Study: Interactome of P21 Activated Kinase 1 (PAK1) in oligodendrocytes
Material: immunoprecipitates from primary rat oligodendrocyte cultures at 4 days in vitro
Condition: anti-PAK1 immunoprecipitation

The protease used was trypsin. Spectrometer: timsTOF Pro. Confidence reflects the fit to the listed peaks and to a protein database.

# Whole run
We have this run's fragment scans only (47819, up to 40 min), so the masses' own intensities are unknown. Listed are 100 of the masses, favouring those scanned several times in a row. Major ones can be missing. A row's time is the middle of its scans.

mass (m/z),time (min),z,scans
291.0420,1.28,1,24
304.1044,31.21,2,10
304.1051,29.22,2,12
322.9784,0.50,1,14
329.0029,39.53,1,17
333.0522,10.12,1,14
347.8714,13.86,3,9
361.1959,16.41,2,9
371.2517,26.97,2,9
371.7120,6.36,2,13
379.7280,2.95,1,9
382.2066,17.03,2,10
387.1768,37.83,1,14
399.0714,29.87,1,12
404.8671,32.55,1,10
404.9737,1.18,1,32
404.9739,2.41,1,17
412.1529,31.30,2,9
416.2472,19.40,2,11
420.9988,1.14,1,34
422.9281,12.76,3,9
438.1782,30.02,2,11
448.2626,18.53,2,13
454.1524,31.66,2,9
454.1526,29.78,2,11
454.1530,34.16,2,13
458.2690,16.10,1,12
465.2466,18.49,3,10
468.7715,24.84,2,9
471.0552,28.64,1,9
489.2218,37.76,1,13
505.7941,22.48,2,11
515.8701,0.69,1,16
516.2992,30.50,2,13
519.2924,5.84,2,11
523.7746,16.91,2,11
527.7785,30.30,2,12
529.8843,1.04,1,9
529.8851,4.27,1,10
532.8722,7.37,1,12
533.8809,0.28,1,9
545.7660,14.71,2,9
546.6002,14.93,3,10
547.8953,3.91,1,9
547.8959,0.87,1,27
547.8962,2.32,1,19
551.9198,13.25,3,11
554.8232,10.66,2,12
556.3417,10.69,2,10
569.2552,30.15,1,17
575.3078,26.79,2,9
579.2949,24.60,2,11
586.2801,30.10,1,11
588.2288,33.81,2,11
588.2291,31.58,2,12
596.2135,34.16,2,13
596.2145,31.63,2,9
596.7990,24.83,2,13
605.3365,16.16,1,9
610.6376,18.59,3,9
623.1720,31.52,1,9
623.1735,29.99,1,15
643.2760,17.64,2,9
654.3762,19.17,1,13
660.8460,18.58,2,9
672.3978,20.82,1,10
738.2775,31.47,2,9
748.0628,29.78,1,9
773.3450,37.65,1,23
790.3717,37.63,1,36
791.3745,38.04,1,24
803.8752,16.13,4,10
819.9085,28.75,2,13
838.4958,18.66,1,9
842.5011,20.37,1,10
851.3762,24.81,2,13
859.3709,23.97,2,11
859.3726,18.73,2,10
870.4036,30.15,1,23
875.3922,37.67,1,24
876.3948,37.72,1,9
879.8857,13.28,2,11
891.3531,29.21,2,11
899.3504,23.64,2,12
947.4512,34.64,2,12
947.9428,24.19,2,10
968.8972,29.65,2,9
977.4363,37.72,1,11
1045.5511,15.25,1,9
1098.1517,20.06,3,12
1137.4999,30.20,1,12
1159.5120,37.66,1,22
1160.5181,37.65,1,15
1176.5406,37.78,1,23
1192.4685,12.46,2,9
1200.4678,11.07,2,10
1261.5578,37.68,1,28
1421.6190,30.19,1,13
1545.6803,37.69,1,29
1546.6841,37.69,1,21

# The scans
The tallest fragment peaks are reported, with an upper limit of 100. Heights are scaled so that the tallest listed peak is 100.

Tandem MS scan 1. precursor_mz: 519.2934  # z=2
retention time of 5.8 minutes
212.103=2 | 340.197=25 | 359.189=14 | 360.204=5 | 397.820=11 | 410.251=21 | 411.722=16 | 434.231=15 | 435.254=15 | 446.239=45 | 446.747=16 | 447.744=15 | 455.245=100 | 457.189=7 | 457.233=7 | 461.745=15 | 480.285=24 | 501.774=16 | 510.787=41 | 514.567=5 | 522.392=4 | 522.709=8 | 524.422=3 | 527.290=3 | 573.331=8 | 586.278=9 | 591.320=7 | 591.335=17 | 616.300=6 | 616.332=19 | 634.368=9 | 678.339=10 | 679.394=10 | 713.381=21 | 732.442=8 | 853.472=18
Suggested sequence: APRPTRPDK
Chance of being right: 95%
Alternatives: -
Annotation: b6^2 (340.197) | y3 (359.189) | y7^2 (435.254) | b8^2 (446.239) | precursor-NH3^2 (510.787) | y5 (616.332) | b6 (679.394) | y6 (713.381)

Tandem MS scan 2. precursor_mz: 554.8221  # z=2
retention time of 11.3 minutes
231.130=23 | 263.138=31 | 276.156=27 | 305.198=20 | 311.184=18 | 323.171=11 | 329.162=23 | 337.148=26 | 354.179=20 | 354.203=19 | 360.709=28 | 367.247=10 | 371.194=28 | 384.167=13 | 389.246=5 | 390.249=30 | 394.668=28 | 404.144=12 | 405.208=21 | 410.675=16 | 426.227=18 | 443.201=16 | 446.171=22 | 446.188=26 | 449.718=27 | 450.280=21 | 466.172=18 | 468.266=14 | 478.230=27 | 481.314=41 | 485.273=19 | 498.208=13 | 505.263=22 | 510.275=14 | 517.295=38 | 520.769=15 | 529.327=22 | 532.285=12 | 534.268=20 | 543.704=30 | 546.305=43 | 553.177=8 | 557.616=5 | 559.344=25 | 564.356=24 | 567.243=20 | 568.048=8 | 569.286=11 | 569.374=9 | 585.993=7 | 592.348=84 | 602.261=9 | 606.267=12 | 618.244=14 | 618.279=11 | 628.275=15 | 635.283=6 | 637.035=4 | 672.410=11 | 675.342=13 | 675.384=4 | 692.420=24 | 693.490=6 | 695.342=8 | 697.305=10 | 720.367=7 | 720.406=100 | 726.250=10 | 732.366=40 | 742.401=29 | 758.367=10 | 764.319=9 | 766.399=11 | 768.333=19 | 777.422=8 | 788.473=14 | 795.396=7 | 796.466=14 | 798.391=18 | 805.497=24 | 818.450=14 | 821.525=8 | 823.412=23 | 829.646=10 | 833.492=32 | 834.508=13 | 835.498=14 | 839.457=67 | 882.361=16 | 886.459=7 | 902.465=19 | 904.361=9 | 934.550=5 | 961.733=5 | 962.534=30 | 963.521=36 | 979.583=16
Suggested sequence: RLPPQQIEK
Chance of being right: 98%
Alternatives: -
Annotation: y2 (276.156) | internal PPQ (323.171) | b6^2 (360.709) | b3 (367.247) | y3 (389.246) | y8-NH3^2 (468.266) | y4 (517.295) | precursor-NH3^2 (546.305) | a5 (564.356) | b5 (592.348) | a6 (692.420) | b6 (720.406) | y6 (742.401) | a7 (805.497) | b7 (833.492) | y7 (839.457) | y8-H2O (934.550) | b8 (962.534)

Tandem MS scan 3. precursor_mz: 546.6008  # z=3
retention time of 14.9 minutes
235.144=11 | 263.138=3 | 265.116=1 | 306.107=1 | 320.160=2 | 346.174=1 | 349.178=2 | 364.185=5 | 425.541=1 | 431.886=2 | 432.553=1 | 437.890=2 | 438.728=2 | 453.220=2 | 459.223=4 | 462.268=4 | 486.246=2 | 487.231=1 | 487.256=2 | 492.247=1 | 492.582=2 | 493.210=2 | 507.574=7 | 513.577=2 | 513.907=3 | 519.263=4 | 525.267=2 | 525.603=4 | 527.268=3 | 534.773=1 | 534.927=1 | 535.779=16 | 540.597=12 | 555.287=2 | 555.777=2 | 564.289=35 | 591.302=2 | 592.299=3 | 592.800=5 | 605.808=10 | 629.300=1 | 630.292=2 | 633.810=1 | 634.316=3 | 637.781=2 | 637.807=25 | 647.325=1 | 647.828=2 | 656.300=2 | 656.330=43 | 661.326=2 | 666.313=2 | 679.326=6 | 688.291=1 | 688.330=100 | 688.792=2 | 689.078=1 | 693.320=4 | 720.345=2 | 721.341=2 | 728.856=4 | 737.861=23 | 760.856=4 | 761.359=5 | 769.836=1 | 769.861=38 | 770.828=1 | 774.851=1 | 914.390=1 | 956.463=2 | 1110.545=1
Suggested sequence: VYTM(+15.99)GPPREELSSR
Chance of being right: 99%
Alternatives: -
Annotation: a2 (235.144) | b2 (263.138) | internal YT (265.116) | internal TM(+15.99)G (306.107) | b3-H2O (346.174) | y3 (349.178) | b3 (364.185) | y11^3 (425.541) | y7^2 (438.728) | y12^3 (459.223) | y4 (462.268) | y8^2 (487.256) | b4-H2O (493.210) | y13^3 (513.577) | y13^3 M+1 (513.907) | precursor-CH4SO^3 (525.267) | precursor-CH4SO^3 M+1 (525.603) | y9-NH3^2 (527.268) | y9^2 (535.779) | precursor-H2O^3 (540.597) | y10-H2O^2 (555.287) | y10-NH3^2 (555.777) | y10^2 (564.289) | y5 (591.302) | y11-CH4SO^2 (605.808) | y11-NH3^2 (629.300) | y11^2 (637.807) | y12-CH4SO^2 (656.330) | y12-H2O^2 (679.326) | y12^2 (688.330) | y6 (720.345) | y13-CH4SO^2 (737.861) | y13-H2O^2 (760.856) | y13-NH3^2 (761.359) | y13^2 (769.861) | y8-NH3 (956.463) | y10-NH3 (1110.545)

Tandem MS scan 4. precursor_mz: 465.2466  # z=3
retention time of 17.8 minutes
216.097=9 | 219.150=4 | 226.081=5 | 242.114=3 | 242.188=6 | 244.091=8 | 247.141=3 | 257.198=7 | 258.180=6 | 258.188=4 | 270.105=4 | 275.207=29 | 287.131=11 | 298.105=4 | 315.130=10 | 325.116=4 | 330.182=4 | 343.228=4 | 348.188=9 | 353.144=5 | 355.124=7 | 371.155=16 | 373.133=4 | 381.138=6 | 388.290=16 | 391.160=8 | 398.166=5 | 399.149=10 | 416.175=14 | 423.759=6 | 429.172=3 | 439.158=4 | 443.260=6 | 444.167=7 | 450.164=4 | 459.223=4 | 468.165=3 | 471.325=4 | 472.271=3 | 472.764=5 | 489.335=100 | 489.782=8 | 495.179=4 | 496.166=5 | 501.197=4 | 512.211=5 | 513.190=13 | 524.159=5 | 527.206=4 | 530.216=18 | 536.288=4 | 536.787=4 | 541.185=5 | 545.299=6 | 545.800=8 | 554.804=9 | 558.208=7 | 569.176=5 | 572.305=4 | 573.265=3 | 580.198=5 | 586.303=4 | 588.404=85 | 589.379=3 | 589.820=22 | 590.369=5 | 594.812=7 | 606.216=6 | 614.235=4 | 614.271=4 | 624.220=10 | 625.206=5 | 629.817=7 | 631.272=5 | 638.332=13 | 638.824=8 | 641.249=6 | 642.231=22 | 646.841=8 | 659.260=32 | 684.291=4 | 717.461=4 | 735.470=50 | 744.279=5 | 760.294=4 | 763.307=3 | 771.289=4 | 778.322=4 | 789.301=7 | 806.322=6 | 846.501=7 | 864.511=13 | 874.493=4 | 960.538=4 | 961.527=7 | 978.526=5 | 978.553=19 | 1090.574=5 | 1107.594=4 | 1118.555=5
Suggested sequence: TNAENEFVTIKK
Chance of being right: 99%
Alternatives: -
Annotation: b2 (216.097) | internal EN-H2O (226.081) | internal EN (244.091) | internal FV (247.141) | y2-H2O (257.198) | y2-NH3 (258.180) | b3-NH3 (270.105) | y2 (275.207) | b3 (287.131) | internal NAE (315.130) | internal FVT (348.188) | internal ENE-H2O (355.124) | internal ENE (373.133) | y3 (388.290) | internal NEF (391.160) | b4-H2O (398.166) | b4-NH3 (399.149) | b4 (416.175) | y7-H2O^2 (423.759) | internal NAEN (429.172) | internal AENE (444.167) | y4-H2O (471.325) | y4 (489.335) | y8^2 (489.782) | b5-H2O (512.211) | b5-NH3 (513.190) | b5 (530.216) | y9-H2O^2 (545.299) | y9-H2O^2 M+1 (545.800) | y5 (588.404) | y10^2 (589.820) | y11-NH3^2 (638.332) | b6-H2O (641.249) | b6-NH3 (642.231) | y11^2 (646.841) | b6 (659.260) | y6-H2O (717.461) | y6 (735.470) | b7-NH3 (789.301) | b7 (806.322) | y7-H2O (846.501) | y7 (864.511) | y8-H2O (960.538) | y8-NH3 (961.527) | y8 (978.553) | y9-NH3 (1090.574) | y9 (1107.594)

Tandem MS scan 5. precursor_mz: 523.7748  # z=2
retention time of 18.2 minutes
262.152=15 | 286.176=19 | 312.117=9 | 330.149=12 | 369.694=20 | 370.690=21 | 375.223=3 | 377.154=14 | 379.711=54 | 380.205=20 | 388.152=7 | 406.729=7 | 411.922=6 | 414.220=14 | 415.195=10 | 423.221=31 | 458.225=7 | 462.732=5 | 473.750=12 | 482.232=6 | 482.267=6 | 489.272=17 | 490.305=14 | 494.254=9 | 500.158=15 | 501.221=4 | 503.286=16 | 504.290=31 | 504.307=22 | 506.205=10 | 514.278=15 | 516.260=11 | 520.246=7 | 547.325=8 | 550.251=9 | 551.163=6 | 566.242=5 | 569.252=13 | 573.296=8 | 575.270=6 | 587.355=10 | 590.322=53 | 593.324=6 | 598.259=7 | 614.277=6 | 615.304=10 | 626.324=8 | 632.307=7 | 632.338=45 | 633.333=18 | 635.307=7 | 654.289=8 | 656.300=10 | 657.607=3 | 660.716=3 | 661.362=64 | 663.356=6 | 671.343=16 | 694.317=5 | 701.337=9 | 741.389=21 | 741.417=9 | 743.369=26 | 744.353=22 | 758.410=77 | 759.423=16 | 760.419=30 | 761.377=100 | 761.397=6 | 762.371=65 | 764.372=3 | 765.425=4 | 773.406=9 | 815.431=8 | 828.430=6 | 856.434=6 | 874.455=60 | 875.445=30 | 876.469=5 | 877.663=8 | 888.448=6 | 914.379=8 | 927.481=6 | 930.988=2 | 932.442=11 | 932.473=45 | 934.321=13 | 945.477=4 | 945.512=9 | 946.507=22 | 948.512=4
Suggested sequence: TALEEQLSR
Chance of being right: 99%
Alternatives: -
Annotation: y2 (262.152) | b3 (286.176) | internal EQLS (458.225) | y4 (503.286) | y5-NH3 (615.304) | y5 (632.338) | y6-H2O (743.369) | y6-NH3 (744.353) | y6 (761.377) | y7 (874.455) | y8-H2O (927.481) | y8 (945.512)

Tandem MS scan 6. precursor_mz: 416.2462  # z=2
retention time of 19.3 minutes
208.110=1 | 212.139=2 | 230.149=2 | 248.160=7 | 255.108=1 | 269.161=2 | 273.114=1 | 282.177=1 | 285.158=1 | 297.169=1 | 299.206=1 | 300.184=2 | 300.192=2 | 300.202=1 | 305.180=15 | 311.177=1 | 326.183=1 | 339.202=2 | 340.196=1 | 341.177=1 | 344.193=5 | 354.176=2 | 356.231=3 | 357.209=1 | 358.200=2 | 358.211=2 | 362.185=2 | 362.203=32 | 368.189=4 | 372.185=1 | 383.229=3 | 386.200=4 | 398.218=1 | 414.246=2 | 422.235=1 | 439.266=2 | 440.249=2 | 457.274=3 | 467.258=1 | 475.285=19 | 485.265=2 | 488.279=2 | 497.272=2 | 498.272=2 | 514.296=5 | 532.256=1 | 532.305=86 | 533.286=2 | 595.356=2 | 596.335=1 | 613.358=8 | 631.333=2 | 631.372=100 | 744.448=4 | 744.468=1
Suggested sequence: SLVGLGGTK
Chance of being right: 99%
Alternatives: -
Annotation: y2-H2O (230.149) | y2 (248.160) | b3-H2O (282.177) | b3 (300.192) | y3 (305.180) | b4-H2O (339.202) | y4-H2O (344.193) | b4 (357.209) | y4 (362.203) | y5-H2O (457.274) | y5 (475.285) | y6-H2O (514.296) | y6 (532.305) | y7-H2O (613.358) | y7 (631.372) | y8 (744.468)

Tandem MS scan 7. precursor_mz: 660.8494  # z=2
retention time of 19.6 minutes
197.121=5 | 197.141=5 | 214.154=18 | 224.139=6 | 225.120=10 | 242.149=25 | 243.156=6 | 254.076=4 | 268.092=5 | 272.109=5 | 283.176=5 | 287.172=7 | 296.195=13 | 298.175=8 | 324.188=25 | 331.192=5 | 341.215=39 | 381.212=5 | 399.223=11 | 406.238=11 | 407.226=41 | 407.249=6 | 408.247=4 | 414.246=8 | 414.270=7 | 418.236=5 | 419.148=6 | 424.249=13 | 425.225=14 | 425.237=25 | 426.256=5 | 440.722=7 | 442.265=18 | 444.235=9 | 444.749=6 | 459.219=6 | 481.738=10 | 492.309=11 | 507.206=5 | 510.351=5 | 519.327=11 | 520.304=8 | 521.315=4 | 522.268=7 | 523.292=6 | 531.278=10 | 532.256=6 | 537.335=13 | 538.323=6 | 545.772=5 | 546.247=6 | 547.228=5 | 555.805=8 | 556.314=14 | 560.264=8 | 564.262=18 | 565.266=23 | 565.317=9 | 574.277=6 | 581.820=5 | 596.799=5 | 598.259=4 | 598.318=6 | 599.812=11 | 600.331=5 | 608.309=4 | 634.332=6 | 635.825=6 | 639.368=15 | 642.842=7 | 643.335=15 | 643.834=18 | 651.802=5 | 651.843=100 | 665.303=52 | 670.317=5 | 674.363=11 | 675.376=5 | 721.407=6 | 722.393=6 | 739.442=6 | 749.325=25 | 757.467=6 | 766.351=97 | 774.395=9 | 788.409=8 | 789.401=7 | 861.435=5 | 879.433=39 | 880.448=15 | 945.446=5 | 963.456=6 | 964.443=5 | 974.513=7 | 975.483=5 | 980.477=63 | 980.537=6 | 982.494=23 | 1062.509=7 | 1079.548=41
Suggested sequence: QLVTITTKENSS
Chance of being right: 99%
Alternatives: -
Annotation: a2 (214.154) | b2-H2O (224.139) | b2-NH3 (225.120) | b2 (242.149) | b3-NH3 (324.188) | b3 (341.215) | a4 (414.270) | b4-H2O (424.249) | b4-NH3 (425.237) | b4 (442.265) | internal KENS (459.219) | y9-H2O^2 (481.738) | y10-H2O^2 (531.278) | b5-H2O (537.335) | b5-NH3 (538.323) | y5-H2O (546.247) | y5-NH3 (547.228) | b10-H2O^2 (555.805) | y5 (564.262) | b11-NH3^2 (599.812) | b6-NH3 (639.368) | precursor-H2O^2 (651.843) | y6 (665.303) | y7-NH3 (749.325) | y7 (766.351) | y8 (879.433) | y9-NH3 (963.456) | y9 (980.477) | y10 (1079.548)

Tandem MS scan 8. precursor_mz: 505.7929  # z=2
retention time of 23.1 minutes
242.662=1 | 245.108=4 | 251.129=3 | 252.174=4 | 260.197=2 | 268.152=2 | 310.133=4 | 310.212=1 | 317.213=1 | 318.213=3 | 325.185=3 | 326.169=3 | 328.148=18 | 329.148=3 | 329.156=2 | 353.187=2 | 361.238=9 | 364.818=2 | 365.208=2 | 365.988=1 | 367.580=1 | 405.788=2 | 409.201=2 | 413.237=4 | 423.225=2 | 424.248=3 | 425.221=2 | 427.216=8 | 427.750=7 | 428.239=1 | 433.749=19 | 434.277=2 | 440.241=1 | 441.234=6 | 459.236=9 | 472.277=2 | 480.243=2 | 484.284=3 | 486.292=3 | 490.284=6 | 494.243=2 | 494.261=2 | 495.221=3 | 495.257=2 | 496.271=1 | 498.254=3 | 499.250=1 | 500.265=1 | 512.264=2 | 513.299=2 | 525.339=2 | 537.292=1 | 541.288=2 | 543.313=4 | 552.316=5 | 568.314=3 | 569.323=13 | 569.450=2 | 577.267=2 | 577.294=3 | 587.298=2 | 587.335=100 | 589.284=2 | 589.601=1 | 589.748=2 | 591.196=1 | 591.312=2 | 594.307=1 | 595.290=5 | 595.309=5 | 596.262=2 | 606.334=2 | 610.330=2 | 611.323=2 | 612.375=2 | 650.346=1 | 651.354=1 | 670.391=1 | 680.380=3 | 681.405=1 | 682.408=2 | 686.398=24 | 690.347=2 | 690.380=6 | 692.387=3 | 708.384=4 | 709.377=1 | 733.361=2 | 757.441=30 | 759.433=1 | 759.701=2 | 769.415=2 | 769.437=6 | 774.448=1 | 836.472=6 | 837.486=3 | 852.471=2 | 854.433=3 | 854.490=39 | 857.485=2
Suggested sequence: (+57.02)-VPAVPETLK
Chance of being right: 90%
Alternatives: -
Annotation: y2 (260.197) | b3 (325.185) | internal VPE (326.169) | internal PET (328.148) | y3 (361.238) | b4 (424.248) | internal VPET (427.216) | y8^2 (427.750) | internal PETL (441.234) | y4-H2O (472.277) | y4 (490.284) | internal PAVPE (494.261) | y5-H2O (569.323) | y5 (587.335) | internal PAVPET (595.309) | b6 (650.346) | y6 (686.398) | y7 (757.441) | y8-H2O (836.472) | y8 (854.490)

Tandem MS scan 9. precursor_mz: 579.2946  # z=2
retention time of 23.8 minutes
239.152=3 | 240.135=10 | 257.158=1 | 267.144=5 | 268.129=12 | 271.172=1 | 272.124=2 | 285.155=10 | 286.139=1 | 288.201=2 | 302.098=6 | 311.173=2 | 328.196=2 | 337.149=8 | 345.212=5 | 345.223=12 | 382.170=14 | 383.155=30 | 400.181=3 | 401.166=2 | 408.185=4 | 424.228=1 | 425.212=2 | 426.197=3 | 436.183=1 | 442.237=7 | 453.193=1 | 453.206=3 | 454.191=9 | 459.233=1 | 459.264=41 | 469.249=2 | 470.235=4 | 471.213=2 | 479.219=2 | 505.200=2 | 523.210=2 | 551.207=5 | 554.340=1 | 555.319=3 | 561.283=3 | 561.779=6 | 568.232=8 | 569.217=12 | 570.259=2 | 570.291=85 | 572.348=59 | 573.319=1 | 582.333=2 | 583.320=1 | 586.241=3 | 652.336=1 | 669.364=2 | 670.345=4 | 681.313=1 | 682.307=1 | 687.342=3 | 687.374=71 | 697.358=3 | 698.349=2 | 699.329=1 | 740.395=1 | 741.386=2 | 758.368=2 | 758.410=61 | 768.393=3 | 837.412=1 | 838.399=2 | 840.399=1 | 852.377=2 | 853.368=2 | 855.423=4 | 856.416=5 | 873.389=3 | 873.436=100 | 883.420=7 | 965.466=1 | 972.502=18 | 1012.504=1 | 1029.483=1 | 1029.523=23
Suggested sequence: QGVDADINGLR
Chance of being right: 99%
Alternatives: -
Annotation: a3 (257.158) | b3-H2O (267.144) | b3-NH3 (268.129) | y2-NH3 (271.172) | internal GVD (272.124) | b3 (285.155) | internal VDA (286.139) | y2 (288.201) | internal DAD (302.098) | y3-NH3 (328.196) | y3 (345.223) | b4-H2O (382.170) | b4-NH3 (383.155) | b4 (400.181) | internal VDAD (401.166) | y4-NH3 (442.237) | b5-H2O (453.206) | b5-NH3 (454.191) | y4 (459.264) | b5 (471.213) | y5-NH3 (555.319) | b6-H2O (568.232) | b6-NH3 (569.217) | precursor-H2O^2 (570.291) | y5 (572.348) | b6 (586.241) | y6-H2O (669.364) | y6-NH3 (670.345) | b7-H2O (681.313) | b7-NH3 (682.307) | y6 (687.374) | b7 (699.329) | y7-H2O (740.395) | y7-NH3 (741.386) | y7 (758.410) | b9-H2O (852.377) | b9-NH3 (853.368) | y8-H2O (855.423) | y8-NH3 (856.416) | y8 (873.436) | b10-H2O (965.466) | y9 (972.502) | y10-NH3 (1012.504) | y10 (1029.523)

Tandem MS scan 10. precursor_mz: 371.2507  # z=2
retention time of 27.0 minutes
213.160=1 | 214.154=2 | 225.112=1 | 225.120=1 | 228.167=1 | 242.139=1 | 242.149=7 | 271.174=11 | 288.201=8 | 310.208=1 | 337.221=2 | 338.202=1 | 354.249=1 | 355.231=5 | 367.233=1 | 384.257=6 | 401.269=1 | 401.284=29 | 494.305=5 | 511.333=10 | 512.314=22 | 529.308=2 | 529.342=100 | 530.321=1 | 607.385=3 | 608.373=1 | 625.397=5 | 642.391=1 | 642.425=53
Suggested sequence: VLAGLIR
Chance of being right: 85%
Alternatives: -
Annotation: b2 (213.160) | internal LAG (242.149) | y2-NH3 (271.174) | y2 (288.201) | internal LAGL (355.231) | y3-NH3 (384.257) | y3 (401.284) | y5-NH3 (512.314) | y5 (529.342) | y6-NH3 (625.397) | y6 (642.425)

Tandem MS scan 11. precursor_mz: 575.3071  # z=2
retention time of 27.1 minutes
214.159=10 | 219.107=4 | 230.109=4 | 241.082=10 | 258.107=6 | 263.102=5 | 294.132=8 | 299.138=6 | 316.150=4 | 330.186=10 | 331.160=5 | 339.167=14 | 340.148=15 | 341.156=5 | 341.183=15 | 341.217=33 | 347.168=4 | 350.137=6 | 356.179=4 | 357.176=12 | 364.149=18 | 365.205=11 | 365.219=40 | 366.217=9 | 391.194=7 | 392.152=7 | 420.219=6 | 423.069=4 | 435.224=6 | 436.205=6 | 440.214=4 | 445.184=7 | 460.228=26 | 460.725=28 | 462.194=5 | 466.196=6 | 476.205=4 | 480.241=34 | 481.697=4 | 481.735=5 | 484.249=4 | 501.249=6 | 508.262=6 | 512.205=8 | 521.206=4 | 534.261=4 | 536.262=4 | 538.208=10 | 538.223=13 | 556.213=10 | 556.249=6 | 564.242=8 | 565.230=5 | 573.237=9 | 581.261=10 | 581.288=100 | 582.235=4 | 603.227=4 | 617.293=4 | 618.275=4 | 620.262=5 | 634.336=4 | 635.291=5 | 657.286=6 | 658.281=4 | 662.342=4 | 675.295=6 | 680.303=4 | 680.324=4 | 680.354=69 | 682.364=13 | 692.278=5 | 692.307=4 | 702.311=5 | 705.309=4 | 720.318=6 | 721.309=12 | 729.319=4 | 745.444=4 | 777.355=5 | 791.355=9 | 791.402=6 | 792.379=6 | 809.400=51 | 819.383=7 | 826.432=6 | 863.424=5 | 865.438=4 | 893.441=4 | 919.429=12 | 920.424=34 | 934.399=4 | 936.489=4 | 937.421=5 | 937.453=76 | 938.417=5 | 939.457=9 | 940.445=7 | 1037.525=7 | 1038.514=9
Suggested sequence: LVQEVTDFAK
Chance of being right: 99%
Alternatives: -
Annotation: internal QE (258.107) | internal DF (263.102) | internal VTD (316.150) | b3 (341.217) | internal VQE (357.176) | internal TDF (364.149) | y3 (365.219) | y8-H2O^2 (460.228) | y8-NH3^2 (460.725) | y4 (480.241) | y5 (581.288) | y6-H2O (662.342) | y6 (680.354) | y7-NH3 (792.379) | y7 (809.400) | y8-H2O (919.429) | y8-NH3 (920.424) | y8 (937.453)

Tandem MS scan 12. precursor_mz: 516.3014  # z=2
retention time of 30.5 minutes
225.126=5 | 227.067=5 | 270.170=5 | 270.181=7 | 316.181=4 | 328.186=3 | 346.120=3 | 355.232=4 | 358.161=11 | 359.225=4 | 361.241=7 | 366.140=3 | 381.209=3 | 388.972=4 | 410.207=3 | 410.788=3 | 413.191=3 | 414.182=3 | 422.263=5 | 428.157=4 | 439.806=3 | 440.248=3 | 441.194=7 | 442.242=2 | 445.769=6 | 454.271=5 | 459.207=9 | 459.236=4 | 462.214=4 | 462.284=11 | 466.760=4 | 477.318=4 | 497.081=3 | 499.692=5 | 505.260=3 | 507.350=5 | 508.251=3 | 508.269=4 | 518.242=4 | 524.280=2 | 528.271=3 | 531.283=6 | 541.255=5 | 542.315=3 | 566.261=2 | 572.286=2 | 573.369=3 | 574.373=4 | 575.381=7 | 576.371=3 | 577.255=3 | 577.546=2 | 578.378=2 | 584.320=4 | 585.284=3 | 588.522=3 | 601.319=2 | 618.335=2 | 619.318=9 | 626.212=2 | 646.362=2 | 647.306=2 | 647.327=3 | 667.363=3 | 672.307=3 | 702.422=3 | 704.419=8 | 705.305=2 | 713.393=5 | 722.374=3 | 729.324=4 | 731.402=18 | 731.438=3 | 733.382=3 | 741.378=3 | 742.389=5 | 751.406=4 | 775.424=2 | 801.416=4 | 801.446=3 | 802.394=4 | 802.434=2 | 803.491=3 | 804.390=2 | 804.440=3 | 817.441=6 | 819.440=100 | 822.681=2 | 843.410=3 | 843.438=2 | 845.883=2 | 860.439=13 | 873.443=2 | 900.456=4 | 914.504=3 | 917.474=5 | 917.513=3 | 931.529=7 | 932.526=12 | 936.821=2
Suggested sequence: VLDELTLTK
Chance of being right: 99%
Alternatives: -
Annotation: b3 (328.186) | internal LDE (358.161) | y3 (361.241) | internal DELT (459.207) | y4 (462.284) | y8^2 (466.760) | y5 (575.381) | y6 (704.419) | y7-H2O (801.446) | y7-NH3 (802.434) | y7 (819.440) | y8-H2O (914.504) | y8 (932.526)

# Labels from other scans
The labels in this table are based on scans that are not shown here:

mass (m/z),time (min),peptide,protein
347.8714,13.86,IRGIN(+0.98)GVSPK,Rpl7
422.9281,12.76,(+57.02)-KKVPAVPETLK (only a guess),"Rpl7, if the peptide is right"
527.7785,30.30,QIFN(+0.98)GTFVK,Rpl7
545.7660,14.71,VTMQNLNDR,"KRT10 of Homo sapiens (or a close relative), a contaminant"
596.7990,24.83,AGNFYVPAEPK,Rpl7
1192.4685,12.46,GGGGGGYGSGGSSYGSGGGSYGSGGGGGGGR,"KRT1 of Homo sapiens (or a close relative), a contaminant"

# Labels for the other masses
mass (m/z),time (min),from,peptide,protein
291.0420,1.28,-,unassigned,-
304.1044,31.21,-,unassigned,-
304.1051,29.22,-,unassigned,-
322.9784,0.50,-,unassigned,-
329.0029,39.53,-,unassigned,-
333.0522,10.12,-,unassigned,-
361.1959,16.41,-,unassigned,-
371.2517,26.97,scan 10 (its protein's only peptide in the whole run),VLAGLIR,Rttn (rests on one peptide)
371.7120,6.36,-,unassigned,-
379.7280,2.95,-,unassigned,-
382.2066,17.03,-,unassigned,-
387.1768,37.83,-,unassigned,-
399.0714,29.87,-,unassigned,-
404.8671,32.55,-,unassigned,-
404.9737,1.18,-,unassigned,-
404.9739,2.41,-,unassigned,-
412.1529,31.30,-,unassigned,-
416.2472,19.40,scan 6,SLVGLGGTK,"KRT2 of Homo sapiens (or a close relative), a contaminant"
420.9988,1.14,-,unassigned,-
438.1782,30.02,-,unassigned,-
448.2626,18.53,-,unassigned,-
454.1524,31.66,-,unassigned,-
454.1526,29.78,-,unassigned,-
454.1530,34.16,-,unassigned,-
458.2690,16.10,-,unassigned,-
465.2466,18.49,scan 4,TNAENEFVTIKK,"KRT1 of Homo sapiens (or a close relative), a contaminant"
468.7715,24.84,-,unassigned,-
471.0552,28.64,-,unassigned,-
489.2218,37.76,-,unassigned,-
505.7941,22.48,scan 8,(+57.02)-VPAVPETLK,Rpl7
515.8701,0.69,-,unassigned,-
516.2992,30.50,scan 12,VLDELTLTK,"KRT10 of Homo sapiens (or a close relative), a contaminant"
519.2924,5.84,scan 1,APRPTRPDK,Rpl15
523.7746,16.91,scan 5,TALEEQLSR,Myo18a
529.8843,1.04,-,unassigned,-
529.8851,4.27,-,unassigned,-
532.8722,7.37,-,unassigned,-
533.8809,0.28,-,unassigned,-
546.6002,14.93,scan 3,VYTM(+15.99)GPPREELSSR,-
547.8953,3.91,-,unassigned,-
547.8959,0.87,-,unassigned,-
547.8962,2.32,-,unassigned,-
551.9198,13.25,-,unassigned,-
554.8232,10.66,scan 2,RLPPQQIEK,Capzb
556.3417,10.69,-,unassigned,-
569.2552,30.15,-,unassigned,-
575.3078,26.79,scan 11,LVQEVTDFAK,Alb
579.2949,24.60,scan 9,QGVDADINGLR,"KRT9 of Homo sapiens (or a close relative), a contaminant"
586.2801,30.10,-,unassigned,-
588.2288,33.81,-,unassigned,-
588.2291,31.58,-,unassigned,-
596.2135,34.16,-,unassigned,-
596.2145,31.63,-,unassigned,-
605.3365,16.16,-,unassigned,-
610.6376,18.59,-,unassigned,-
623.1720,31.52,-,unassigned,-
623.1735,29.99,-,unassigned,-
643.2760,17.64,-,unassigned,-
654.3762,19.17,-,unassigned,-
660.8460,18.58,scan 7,QLVTITTKENSS,Git2
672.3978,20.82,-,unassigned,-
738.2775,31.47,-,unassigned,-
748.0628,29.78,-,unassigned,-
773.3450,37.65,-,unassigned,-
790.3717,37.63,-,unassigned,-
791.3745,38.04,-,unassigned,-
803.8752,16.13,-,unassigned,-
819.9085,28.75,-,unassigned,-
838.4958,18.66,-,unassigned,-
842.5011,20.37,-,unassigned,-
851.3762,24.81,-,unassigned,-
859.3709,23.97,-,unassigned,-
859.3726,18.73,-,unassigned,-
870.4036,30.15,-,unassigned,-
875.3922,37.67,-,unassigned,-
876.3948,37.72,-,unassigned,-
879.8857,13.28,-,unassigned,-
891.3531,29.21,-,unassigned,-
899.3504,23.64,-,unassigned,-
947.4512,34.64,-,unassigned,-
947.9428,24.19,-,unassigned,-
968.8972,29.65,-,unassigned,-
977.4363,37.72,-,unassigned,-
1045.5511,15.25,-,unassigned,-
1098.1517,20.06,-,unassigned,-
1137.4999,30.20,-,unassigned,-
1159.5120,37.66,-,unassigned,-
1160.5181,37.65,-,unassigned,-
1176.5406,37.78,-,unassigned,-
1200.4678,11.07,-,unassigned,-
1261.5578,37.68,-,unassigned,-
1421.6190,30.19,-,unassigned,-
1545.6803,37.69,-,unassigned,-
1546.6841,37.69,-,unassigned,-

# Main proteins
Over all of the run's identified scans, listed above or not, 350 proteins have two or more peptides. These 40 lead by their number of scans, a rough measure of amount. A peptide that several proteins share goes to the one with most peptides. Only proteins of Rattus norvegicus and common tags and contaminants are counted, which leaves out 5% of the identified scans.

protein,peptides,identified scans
"Keratin, type II cytoskeletal 1 (KRT1, P04264, Homo sapiens), a common contaminant",91,671
"Keratin, type I cytoskeletal 10 (KRT10, P13645, Homo sapiens), a common contaminant",57,431
"Myosin-9 (Myh9, Q62812)",130,364
"Large ribosomal subunit protein uL30 (Rpl7, P05426)",45,334
"Keratin, type II cytoskeletal 2 epidermal (KRT2, P35908, Homo sapiens), a common contaminant",71,326
"Keratin, type I cytoskeletal 9 (KRT9, P35527, Homo sapiens), a common contaminant",50,229
"Actin, cytoplasmic 1 (Actb, P60711)",30,207
"Rho guanine nucleotide exchange factor 7 (Arhgef7, O55043)",40,191
"Serine/threonine-protein kinase PAK 1 (Pak1, P35465)",32,177
"Myosin-10 (Myh10, Q9JLT0)",89,172
"ARF GTPase-activating protein GIT1 (Git1, Q9Z272)",37,169
"Keratin, type II cytoskeletal 5 (KRT5, P13647, Homo sapiens), a common contaminant",41,155
"Trypsin (P00761, Sus scrofa), a common contaminant",11,155
"Albumin (ALB, P02769, Bos taurus), a common contaminant",43,134
"Keratin, type I cytoskeletal 14 (KRT14, P02533, Homo sapiens), a common contaminant",35,118
"Unconventional myosin-Va (Myo5a, Q9QYF3)",44,84
"Keratin, type II cytoskeletal 6A (KRT6A, P02538, Homo sapiens), a common contaminant",25,83
"Immunoglobulin G-binding protein G (spg, P06654, Streptococcus sp.), a common contaminant",19,82
"DCC-interacting protein 13-beta (Appl2, B4F779)",26,79
"Immunoglobulin G-binding protein A (spa, P38507, Staphylococcus aureus), a common contaminant",27,58
"Heat shock cognate 71 kDa protein (Hspa8, P63018)",24,58
"ARF GTPase-activating protein GIT2 (Git2, Q66H91)",23,54
"Tubulin beta-4B chain (Tubb4b, Q6P9T8)",19,54
"Desmoplakin (Dsp, F1LMV6)",35,53
"2',3'-cyclic-nucleotide 3'-phosphodiesterase (Cnp, P13233)",20,51
"Ubiquitin-ribosomal protein eS31 fusion protein (Rps27a, P62982)",9,47
"Spectrin beta chain (Sptbn1, A6JQC5)",27,42
"Large ribosomal subunit protein uL4 (Rpl4, P50878)",20,41
"Keratin, type I cytoskeletal 16 (KRT16, P08779, Homo sapiens), a common contaminant",15,39
"Unconventional myosin-VI (Myo6, A0A8I5Y7N7)",28,38
"Spectrin alpha chain, non-erythrocytic 1 (Sptan1, P16086)",26,35
"Similar to thyroid hormone receptor interactor 11 (LOC314393, A6JEJ2)",23,35
"Unconventional myosin-Id (Myo1d, Q63357)",22,35
"Large ribosomal subunit protein eL8 (Rpl7a, P62425)",18,35
"Hornerin (HRNR, Q86YZ3, Homo sapiens), a common contaminant",15,34
"Serine/threonine-protein kinase DCLK2 (Dclk2, Q5MPA9)",17,33
"Desmoglein-1 (DSG1, Q02413, Homo sapiens), a common contaminant",15,30
"Junction plakoglobin (Jup, Q6P0K8)",13,30
"Large ribosomal subunit protein eL15 (Rpl15, P61314)",12,30
"Small ribosomal subunit protein eS6 (Rps6, P62755)",12,29

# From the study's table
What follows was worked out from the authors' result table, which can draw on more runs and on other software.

Title: Proteins co-immunoprecipitated with PAK1 from primary rat oligodendrocyte cultures

PAK1 is a serine/threonine kinase that acts downstream of the Rho GTPases Rac1 and Cdc42 and regulates actin dynamics. In oligodendrocytes, actin disassembly is needed for myelin wrapping. Against the usual view of PAK1 as an active Rac/Cdc42 effector, this study found that PAK1 is held largely inactive in myelinating oligodendrocytes and that its loss of function enhances myelin wrapping, suggesting an endogenous inhibitor. PAK1 was immunoprecipitated with a specific antibody from lysates of primary rat oligodendrocyte cultures after four days in vitro and compared with immunoprecipitates made with control IgG.

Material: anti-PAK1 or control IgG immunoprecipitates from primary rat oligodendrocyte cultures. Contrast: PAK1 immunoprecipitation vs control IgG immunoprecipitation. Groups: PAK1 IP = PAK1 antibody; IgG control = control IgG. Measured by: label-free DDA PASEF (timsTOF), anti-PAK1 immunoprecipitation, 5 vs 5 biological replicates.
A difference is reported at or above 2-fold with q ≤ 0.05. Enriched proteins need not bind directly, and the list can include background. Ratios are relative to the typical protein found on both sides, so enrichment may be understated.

Of 173 proteins tested, 9 were enriched.

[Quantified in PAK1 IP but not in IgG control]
gene name	protein	replicates detected
Pak1	Serine/threonine-protein kinase PAK 1	5/5
Arhgef7	Rho guanine nucleotide exchange factor 7	5/5
Git1	ARF GTPase-activating protein GIT1	5/5
Appl2	DCC-interacting protein 13-beta	5/5
Git2	ARF GTPase-activating protein GIT2	5/5
Dclk2	Serine/threonine-protein kinase DCLK2	5/5
Bag2	BAG family molecular chaperone regulator 2	5/5
Eif3a	Eukaryotic translation initiation factor 3 subunit A	5/5
Eif3i	Eukaryotic translation initiation factor 3 subunit I	5/5

Alongside PAK1 itself, the Rac/Cdc42 exchange factor beta-PIX (Arhgef7) and the ARF GTPase-activating proteins GIT1 and GIT2 were recovered only with the PAK1 antibody, which is the well-known PAK–PIX–GIT signalling complex. Proteins such as translation initiation factor 3 subunits may be less specific binders, and primary glial cultures can contain some non-oligodendrocyte cells.